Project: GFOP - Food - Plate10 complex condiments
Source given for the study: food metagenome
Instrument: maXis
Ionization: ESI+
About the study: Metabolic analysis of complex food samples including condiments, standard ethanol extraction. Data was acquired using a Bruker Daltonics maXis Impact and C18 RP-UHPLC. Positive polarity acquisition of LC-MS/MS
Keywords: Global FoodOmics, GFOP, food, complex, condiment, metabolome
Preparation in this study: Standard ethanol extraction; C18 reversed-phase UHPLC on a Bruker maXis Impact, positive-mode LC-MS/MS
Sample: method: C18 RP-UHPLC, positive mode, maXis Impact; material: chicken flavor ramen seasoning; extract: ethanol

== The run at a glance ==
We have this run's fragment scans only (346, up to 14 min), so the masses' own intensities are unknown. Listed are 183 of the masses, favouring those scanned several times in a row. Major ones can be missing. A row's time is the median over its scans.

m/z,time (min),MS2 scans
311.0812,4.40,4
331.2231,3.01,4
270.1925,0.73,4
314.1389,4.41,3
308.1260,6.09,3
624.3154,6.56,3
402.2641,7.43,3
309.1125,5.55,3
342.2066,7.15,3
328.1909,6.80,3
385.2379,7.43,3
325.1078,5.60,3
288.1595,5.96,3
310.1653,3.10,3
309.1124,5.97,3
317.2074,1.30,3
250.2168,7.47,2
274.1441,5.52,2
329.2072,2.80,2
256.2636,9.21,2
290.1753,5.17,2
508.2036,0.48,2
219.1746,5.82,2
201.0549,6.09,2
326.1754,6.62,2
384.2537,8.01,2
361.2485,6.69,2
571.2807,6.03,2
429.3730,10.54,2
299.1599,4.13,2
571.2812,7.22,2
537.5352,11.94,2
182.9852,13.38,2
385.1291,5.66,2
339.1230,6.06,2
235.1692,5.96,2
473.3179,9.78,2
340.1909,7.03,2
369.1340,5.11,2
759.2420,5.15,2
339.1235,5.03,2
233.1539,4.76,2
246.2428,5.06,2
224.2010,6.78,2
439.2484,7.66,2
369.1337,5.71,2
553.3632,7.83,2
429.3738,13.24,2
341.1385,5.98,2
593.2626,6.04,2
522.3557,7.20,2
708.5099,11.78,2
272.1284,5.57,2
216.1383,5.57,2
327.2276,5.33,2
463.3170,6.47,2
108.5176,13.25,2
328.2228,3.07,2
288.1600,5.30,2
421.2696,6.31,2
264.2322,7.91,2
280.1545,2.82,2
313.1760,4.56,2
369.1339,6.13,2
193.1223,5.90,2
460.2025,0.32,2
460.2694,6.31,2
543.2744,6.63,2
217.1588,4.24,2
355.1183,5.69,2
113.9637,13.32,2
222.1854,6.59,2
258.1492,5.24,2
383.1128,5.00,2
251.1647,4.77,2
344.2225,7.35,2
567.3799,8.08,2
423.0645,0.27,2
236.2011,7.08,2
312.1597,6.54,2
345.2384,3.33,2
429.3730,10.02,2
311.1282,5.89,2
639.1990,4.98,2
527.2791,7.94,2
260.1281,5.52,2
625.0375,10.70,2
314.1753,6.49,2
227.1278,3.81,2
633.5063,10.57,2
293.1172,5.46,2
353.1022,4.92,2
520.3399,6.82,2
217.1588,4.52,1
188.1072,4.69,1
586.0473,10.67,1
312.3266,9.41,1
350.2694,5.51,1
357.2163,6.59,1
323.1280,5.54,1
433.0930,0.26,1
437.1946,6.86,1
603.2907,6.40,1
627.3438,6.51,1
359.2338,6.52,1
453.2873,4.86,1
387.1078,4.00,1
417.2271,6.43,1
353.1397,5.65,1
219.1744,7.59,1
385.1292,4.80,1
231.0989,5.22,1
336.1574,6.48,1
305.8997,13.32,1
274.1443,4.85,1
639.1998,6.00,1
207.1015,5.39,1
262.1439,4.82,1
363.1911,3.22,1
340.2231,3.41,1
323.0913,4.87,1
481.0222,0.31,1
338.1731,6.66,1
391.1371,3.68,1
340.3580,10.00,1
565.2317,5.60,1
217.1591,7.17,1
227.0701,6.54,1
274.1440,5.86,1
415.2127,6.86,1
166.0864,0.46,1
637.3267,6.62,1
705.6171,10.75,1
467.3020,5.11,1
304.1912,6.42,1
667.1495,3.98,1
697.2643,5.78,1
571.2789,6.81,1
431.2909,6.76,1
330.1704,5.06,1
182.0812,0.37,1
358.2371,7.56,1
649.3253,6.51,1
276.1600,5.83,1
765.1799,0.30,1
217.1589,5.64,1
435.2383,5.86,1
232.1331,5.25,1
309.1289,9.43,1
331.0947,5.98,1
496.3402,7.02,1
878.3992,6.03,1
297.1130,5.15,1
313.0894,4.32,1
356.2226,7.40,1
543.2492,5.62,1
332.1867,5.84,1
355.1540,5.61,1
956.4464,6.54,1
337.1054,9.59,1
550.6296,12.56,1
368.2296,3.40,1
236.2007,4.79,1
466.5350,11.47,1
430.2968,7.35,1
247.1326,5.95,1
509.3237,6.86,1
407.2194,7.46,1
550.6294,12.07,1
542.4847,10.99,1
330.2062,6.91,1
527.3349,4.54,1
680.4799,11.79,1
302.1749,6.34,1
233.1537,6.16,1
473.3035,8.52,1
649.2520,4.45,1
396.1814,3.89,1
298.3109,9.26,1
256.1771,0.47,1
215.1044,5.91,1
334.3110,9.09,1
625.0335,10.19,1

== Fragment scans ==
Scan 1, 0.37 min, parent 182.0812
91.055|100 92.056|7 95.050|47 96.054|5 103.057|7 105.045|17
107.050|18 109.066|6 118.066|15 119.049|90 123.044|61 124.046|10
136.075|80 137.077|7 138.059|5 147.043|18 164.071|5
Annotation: Putatively Tyrosine (C9H11NO3, [M+H]+): Oc1ccc(CC(N)C(=O)O)cc1

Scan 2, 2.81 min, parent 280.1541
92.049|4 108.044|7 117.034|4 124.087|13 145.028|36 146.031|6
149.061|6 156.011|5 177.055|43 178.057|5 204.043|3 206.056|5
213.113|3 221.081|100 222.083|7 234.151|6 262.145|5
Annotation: [M]+ of C15H22NO4, probably Feruloylcholine, COc1cc(C=CC(=O)OCC[N+](C)(C)C)ccc1O.
Possible structures for C15H22NO4 [M]+ (probability):
76% Feruloylcholine, COc1cc(C=CC(=O)OCC[N+](C)(C)C)ccc1O
5% COc1ccc(C=CC(=O)OCC[N+](C)(C)C)cc1O
19% not listed

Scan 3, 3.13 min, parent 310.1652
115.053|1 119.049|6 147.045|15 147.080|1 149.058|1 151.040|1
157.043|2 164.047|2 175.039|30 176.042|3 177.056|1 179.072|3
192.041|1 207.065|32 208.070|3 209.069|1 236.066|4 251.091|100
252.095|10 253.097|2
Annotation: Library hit: Sinapine; C16H24NO5; [M]+; COc1cc(C=CC(=O)OCC[N+](C)(C)C)cc(OC)c1O.

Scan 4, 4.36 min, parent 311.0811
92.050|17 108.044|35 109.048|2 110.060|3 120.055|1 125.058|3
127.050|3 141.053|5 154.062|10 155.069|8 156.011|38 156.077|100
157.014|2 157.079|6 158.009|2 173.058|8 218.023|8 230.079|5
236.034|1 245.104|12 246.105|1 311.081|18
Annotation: Fragments: 156.077 C6H10N3O2+, 156.011 C6H6NO2S+, 108.044 C6H6NO+, 92.050 C6H6N+. [M+H]+ of C12H14N4O4S, probably Sulfadimethoxine, COc1cc(NS(=O)(=O)c2ccc(N)cc2)nc(OC)n1. Likely class: Benzene and substituted derivatives.
Possible structures for C12H14N4O4S [M+H]+ (probability):
79% Sulfadimethoxine, COc1cc(NS(=O)(=O)c2ccc(N)cc2)nc(OC)n1
9% sulphamoprine, COc1cc(OC)nc(NS(=O)(=O)c2ccc(N)cc2)n1
5% Sulfadoxine, COc1ncnc(NS(=O)(=O)c2ccc(N)cc2)c1OC
7% not listed

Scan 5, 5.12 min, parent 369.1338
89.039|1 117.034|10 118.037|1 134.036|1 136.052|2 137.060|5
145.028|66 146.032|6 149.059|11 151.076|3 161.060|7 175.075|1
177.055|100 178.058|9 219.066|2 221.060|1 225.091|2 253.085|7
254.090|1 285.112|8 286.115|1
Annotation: Assigned product ions: 177.055 C10H9O3+, 145.028 C9H5O2+. [M+H]+ of curcumin (C21H20O6); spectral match. COc1cc(C=CC(=O)CC(=O)C=Cc2ccc(O)c(OC)c2)ccc1O

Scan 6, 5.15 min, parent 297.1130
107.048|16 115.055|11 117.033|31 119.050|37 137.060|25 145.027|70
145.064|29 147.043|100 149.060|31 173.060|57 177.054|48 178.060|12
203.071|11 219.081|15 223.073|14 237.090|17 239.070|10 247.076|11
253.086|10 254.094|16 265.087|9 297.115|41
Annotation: Fragments: 173.060 C11H9O2+, 147.043 C9H7O2+, 145.027 C9H5O2+. [M+H]+ of C18H16O4, probably COc1cc(C=CC(=O)C=Cc2ccc(O)cc2)ccc1O.
Possible structures for C18H16O4 [M+H]+ (probability):
72% COc1cc(C=CC(=O)C=Cc2ccc(O)cc2)ccc1O
28% not listed

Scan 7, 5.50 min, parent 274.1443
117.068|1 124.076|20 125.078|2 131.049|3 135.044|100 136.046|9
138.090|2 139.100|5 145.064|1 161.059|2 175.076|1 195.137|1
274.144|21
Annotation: Assigned product ions: 135.044 C8H7O2+, 124.076 C7H10NO+. [M+H]+ of C16H19NO3, probably Piperamide-C5:1, O=C(C=CCCc1ccc2c(c1)OCO2)N1CCCC1. Likely class: Benzodioxoles.
Possible structures for C16H19NO3 [M+H]+ (probability):
71% Piperamide-C5:1, O=C(C=CCCc1ccc2c(c1)OCO2)N1CCCC1
29% not listed

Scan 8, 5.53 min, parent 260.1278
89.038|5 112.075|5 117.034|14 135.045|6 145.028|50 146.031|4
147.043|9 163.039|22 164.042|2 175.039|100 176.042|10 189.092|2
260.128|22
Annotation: Putatively Ilepcimide (C15H17NO3, [M+H]+): c1cc2c(cc1C=CC(=O)N1CCCCC1)OCO2

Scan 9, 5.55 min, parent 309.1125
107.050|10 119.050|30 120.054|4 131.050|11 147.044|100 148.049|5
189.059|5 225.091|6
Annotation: Marker ions: 147.044 coumaroyl acylium. [M+H]+ of Bisdemethoxycurcumin (C19H16O4); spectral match. C(=O)(C=Cc1ccc(O)cc1)CC(=O)C=Cc1ccc(O)cc1

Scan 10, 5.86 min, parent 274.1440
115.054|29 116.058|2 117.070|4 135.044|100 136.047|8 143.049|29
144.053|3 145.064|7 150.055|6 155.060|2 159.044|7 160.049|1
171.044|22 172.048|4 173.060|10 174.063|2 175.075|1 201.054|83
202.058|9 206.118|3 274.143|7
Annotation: C16H19NO3, seen as [M+H]+. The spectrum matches Piperlonguminine, c1cc(C=CC=CC(=O)NCC(C)C)cc2c1OCO2 (MSI level 2).

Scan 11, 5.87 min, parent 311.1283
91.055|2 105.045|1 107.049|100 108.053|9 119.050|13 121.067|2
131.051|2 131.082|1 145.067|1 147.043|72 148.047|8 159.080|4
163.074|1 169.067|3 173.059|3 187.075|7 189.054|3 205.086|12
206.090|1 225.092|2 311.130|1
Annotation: Assigned product ions: 147.043 C9H7O2+, 107.049 C7H7O+. Tentatively 5-hydroxy-1,7-bis(4-hydroxyphenyl)hepta-4,6-dien-3-one, O=C(C=C(O)C=Cc1ccc(O)cc1)CCc1ccc(O)cc1 (C19H18O4, [M+H]+).
Possible structures for C19H18O4 [M+H]+ (probability):
70% 5-hydroxy-1,7-bis(4-hydroxyphenyl)hepta-4,6-dien-3-one, O=C(C=C(O)C=Cc1ccc(O)cc1)CCc1ccc(O)cc1
5% O=C1C=C(c2ccc(O)cc2)OC(CCc2ccc(O)cc2)C1
25% not listed

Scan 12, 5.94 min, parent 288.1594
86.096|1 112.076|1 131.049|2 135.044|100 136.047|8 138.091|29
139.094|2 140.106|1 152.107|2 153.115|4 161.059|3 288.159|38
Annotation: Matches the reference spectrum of Piperanine. Formula C17H21NO3, ion [M+H]+, structure O=C(C=CCCc1ccc2c(c1)OCO2)N1CCCCC1.

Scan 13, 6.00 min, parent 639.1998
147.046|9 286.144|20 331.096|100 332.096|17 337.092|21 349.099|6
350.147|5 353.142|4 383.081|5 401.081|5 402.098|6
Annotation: [2M+Na]+ of C19H16O4, probably Bisdemethoxycurcumin, O=C(C=Cc1ccc(O)cc1)CC(=O)C=Cc1ccc(O)cc1. Likely class: Diarylheptanoids. Another ion of the same compound would help confirm this.

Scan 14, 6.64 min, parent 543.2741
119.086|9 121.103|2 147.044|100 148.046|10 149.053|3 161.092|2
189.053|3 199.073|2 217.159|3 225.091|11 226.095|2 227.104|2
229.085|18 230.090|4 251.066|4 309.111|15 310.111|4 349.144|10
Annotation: Assigned product ions: 229.085 C14H13O3+, 147.044 C9H7O2+. [M+H]+ of C34H38O6, probably Didemethoxybisabolocurcumin Ether, CC(C)=CC(=O)CC(C)C1CC(O)C(C)=CC1Oc1ccc(C=CC(O)=CC(=O)C=Cc2ccc(O)cc2)cc1.
Possible structures for C34H38O6 [M+H]+ (probability):
76% Didemethoxybisabolocurcumin Ether, CC(C)=CC(=O)CC(C)C1CC(O)C(C)=CC1Oc1ccc(C=CC(O)=CC(=O)C=Cc2ccc(O)cc2)cc1
24% not listed

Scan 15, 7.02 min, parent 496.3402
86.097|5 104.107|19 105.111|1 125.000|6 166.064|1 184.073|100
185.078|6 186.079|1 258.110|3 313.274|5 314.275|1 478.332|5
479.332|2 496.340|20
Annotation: Level 3: LPC 16:0 | C24H50NO7P | [M+H]+.

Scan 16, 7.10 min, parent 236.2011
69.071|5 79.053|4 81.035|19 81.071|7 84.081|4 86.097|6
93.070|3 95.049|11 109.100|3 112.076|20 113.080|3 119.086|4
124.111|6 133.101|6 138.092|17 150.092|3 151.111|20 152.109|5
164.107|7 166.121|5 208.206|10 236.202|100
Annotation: Peaks explained: 151.111 C10H15O+, 138.092 C8H12NO+, 112.076 C6H10NO+. Likely the lipid FA 10:2 amide of piperidine (C15H25NO, [M+H]+).

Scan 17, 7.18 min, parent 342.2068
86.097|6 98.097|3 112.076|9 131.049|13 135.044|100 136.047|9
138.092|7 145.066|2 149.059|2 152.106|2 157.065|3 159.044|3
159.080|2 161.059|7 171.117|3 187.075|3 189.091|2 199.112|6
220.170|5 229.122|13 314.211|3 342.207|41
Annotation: [M+H]+, C21H27NO3, c1cc(C=CCCCCC=CC(=O)N2CCCCC2)cc2c1OCO2, Pipernonaline [level 2]

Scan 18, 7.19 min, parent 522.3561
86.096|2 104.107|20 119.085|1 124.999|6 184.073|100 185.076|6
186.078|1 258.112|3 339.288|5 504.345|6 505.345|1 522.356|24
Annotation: Peaks explained: 504.345 C26H51NO6P+, 339.288 C21H39O3+, 184.073 C5H15NO4P+, 124.999 C2H6O4P+, 104.107 C5H14NO+. Fragments are those of a lysophosphatidylcholine. Mass fits LPC 18:1, C26H52NO7P, as [M+H]+.

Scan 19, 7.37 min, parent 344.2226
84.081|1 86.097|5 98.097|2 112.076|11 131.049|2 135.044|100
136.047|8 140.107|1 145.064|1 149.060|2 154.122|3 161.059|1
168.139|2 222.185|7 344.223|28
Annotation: Neutral formula C21H29NO3 ([M+H]+); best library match Piperolein B, SMILES O=C(CCCCCCC=Cc1ccc2c(c1)OCO2)N1CCCCC1.

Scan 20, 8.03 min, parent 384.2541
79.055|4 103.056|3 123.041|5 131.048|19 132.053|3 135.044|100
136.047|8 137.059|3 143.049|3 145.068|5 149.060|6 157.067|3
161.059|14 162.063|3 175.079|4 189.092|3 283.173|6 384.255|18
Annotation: Assigned product ions: 161.059 C10H9O2+, 149.060 C9H9O2+, 135.044 C8H7O2+, 79.055 C6H7+. guineensine, C24H33NO3, [M+H]+, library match (level 2). SMILES CC(C)CNC(=O)C=CC=CCCCCCCC=Cc1ccc2c(c1)OCO2 Chain, branch and double-bond positions are not determined.

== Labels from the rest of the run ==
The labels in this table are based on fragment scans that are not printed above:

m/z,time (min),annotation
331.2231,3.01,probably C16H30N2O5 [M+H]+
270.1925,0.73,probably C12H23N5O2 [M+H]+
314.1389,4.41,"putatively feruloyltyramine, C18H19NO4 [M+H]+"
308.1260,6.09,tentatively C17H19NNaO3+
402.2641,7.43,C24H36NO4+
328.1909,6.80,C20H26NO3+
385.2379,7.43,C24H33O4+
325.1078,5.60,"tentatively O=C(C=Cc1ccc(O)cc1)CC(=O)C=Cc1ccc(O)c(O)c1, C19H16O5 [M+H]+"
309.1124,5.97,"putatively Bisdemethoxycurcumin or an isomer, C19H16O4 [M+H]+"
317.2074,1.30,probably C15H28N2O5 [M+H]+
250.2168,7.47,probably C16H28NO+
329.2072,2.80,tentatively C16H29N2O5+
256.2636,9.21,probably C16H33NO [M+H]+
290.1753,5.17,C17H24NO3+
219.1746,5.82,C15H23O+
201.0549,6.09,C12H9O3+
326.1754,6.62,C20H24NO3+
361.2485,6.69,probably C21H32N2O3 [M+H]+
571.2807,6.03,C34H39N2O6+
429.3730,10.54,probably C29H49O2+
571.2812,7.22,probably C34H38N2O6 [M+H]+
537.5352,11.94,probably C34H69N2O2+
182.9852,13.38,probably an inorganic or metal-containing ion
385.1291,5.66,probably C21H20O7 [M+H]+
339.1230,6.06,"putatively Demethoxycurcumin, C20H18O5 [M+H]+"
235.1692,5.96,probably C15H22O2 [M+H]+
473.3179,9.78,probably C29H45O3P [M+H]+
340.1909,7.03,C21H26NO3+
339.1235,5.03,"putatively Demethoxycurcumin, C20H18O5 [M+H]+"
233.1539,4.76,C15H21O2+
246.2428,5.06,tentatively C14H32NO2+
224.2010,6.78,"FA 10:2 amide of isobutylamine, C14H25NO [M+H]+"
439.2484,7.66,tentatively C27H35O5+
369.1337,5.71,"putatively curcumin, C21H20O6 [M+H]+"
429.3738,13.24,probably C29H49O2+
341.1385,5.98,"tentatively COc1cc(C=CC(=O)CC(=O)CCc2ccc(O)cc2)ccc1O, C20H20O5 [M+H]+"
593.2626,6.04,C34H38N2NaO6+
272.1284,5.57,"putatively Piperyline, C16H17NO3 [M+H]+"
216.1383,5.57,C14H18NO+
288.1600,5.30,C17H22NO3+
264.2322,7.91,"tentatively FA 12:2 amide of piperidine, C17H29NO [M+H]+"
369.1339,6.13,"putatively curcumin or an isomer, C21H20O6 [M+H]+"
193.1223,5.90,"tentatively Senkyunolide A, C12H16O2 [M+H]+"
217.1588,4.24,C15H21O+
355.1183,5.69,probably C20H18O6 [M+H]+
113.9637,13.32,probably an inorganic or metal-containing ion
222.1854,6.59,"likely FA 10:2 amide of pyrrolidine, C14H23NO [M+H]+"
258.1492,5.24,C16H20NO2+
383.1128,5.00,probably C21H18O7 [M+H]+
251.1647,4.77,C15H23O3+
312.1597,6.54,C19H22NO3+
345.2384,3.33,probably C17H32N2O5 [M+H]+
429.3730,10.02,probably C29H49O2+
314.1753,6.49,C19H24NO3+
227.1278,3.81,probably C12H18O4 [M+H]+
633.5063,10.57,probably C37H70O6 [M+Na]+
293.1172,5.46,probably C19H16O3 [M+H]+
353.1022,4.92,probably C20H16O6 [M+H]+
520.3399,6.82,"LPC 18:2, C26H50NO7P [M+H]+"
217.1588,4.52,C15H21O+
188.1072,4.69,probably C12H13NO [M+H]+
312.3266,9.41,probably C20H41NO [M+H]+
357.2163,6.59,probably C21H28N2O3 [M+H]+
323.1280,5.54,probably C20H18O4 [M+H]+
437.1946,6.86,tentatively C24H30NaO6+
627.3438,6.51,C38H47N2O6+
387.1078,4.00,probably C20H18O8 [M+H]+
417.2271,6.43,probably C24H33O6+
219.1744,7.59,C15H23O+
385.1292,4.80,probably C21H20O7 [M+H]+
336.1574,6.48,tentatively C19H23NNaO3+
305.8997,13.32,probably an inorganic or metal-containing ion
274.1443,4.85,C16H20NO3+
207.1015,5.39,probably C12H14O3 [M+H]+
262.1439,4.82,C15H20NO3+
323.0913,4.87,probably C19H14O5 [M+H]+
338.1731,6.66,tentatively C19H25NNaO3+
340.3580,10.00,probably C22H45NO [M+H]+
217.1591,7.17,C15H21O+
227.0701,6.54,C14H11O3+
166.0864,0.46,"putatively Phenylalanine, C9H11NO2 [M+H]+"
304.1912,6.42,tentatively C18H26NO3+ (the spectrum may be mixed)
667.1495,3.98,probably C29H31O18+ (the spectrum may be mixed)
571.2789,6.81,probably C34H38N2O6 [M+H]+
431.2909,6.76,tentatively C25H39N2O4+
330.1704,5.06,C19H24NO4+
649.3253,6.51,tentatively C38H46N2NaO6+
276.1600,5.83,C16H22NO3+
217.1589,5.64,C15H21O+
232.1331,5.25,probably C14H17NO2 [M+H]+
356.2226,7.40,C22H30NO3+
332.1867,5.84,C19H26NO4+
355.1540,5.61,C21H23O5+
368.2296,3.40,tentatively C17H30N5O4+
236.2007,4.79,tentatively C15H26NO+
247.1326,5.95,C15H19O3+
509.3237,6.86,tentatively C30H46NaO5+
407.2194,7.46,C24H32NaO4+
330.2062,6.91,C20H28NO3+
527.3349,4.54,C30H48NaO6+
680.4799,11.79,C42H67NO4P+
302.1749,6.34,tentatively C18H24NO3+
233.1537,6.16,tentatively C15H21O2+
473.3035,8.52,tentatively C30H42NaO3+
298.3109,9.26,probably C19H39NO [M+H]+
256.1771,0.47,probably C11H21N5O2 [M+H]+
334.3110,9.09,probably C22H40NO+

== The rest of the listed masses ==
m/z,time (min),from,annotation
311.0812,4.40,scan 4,"likely Sulfadimethoxine, C12H14N4O4S [M+H]+, often an added standard"
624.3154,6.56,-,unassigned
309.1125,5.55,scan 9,"putatively Bisdemethoxycurcumin, C19H16O4 [M+H]+"
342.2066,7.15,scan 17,"putatively Pipernonaline, C21H27NO3 [M+H]+"
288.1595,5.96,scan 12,"putatively Piperanine, C17H21NO3 [M+H]+"
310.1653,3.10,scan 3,"putatively Sinapine, C16H24NO5 [M]+"
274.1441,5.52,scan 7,"likely Piperamide-C5:1, C16H19NO3 [M+H]+"
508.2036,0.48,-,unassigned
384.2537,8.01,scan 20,"putatively guineensine or an isomer, C24H33NO3 [M+H]+"
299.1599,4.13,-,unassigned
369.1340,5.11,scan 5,"putatively curcumin, C21H20O6 [M+H]+"
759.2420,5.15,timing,probably [2M+Na]+ of the molecule that gives 369.1340 (putatively curcumin)
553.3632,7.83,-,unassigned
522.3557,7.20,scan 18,"LPC 18:1, C26H52NO7P [M+H]+"
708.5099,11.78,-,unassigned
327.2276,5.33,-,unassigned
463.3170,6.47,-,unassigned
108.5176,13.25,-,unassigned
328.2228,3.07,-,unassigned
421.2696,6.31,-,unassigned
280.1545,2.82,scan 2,"likely Feruloylcholine, C15H22NO4 [M]+"
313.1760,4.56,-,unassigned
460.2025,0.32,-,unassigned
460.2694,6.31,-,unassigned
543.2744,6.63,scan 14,"likely Didemethoxybisabolocurcumin Ether, C34H38O6 [M+H]+"
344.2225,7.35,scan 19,"putatively Piperolein B, C21H29NO3 [M+H]+"
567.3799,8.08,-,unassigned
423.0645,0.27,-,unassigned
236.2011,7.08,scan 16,"likely FA 10:2 amide of piperidine, C15H25NO [M+H]+"
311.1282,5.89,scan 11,"tentatively 5-hydroxy-1,7-bis(4-hydroxyphenyl)hepta-4,6-dien-3-one, C19H18O4 [M+H]+"
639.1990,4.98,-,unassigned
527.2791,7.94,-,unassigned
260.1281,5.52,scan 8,"putatively Ilepcimide, C15H17NO3 [M+H]+"
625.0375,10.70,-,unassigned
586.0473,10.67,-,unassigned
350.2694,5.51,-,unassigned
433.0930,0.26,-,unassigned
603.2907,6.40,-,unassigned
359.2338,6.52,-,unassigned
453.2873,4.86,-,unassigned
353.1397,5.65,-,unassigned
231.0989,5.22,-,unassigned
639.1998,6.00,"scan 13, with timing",probably [2M+Na]+ of the molecule that gives 309.1124 (putatively Bisdemethoxycurcumin or an isomer)
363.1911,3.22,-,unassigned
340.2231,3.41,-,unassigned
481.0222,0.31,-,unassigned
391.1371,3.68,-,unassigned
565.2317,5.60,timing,probably [2M+Na]+ of the molecule that gives 272.1284 (putatively Piperyline)
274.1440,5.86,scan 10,"putatively Piperlonguminine, C16H19NO3 [M+H]+"
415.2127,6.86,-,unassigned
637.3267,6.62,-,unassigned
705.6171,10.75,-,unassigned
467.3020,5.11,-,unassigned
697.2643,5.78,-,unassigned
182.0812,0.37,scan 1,"putatively Tyrosine, C9H11NO3 [M+H]+"
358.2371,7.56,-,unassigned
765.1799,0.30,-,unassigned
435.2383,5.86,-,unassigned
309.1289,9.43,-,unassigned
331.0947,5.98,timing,probably [M+Na]+ of the molecule that gives 309.1124 (putatively Bisdemethoxycurcumin or an isomer)
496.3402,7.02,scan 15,"LPC 16:0, C24H50NO7P [M+H]+"
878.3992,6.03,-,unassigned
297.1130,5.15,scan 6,"likely COc1cc(C=CC(=O)C=Cc2ccc(O)cc2)ccc1O, C18H16O4 [M+H]+"
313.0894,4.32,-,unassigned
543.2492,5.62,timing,probably [2M+H]+ of the molecule that gives 272.1284 (putatively Piperyline)
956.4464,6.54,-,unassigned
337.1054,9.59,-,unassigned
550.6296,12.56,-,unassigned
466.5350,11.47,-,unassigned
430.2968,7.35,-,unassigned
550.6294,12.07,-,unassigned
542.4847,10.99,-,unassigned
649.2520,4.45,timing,probably [2M+Na]+ of the molecule that gives 314.1389 (putatively feruloyltyramine)
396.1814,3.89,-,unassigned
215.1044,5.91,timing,probably [M+Na]+ of the molecule that gives 193.1223 (tentatively Senkyunolide A)
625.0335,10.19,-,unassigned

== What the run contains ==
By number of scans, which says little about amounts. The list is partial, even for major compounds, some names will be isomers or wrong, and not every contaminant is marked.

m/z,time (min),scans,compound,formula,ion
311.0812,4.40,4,"likely Sulfadimethoxine, often an added standard",C12H14N4O4S,[M+H]+
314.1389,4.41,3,putatively feruloyltyramine,C18H19NO4,[M+H]+
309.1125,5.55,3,putatively Bisdemethoxycurcumin,C19H16O4,[M+H]+
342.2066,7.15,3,putatively Pipernonaline,C21H27NO3,[M+H]+
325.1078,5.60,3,tentatively O=C(C=Cc1ccc(O)cc1)CC(=O)C=Cc1ccc(O)c(O)c1,C19H16O5,[M+H]+
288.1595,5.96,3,putatively Piperanine,C17H21NO3,[M+H]+
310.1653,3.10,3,putatively Sinapine,C16H24NO5,[M]+
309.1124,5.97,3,putatively Bisdemethoxycurcumin or an isomer,C19H16O4,[M+H]+
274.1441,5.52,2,likely Piperamide-C5:1,C16H19NO3,[M+H]+
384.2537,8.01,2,putatively guineensine or an isomer,C24H33NO3,[M+H]+
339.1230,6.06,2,putatively Demethoxycurcumin,C20H18O5,[M+H]+
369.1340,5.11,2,putatively curcumin,C21H20O6,[M+H]+
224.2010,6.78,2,FA 10:2 amide of isobutylamine,C14H25NO,[M+H]+
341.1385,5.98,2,tentatively COc1cc(C=CC(=O)CC(=O)CCc2ccc(O)cc2)ccc1O,C20H20O5,[M+H]+
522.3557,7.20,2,LPC 18:1,C26H52NO7P,[M+H]+
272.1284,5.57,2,putatively Piperyline,C16H17NO3,[M+H]+
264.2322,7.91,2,tentatively FA 12:2 amide of piperidine,C17H29NO,[M+H]+
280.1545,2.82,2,likely Feruloylcholine,C15H22NO4,[M]+
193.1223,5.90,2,tentatively Senkyunolide A,C12H16O2,[M+H]+
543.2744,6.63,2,likely Didemethoxybisabolocurcumin Ether,C34H38O6,[M+H]+
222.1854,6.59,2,likely FA 10:2 amide of pyrrolidine,C14H23NO,[M+H]+
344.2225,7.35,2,putatively Piperolein B,C21H29NO3,[M+H]+
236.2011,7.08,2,likely FA 10:2 amide of piperidine,C15H25NO,[M+H]+
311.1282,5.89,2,"tentatively 5-hydroxy-1,7-bis(4-hydroxyphenyl)hepta-4,6-dien-3-one",C19H18O4,[M+H]+
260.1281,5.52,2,putatively Ilepcimide,C15H17NO3,[M+H]+
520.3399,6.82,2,LPC 18:2,C26H50NO7P,[M+H]+
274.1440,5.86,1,putatively Piperlonguminine,C16H19NO3,[M+H]+
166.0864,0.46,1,putatively Phenylalanine,C9H11NO2,[M+H]+
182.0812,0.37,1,putatively Tyrosine,C9H11NO3,[M+H]+
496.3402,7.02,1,LPC 16:0,C24H50NO7P,[M+H]+
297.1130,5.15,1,likely COc1cc(C=CC(=O)C=Cc2ccc(O)cc2)ccc1O,C18H16O4,[M+H]+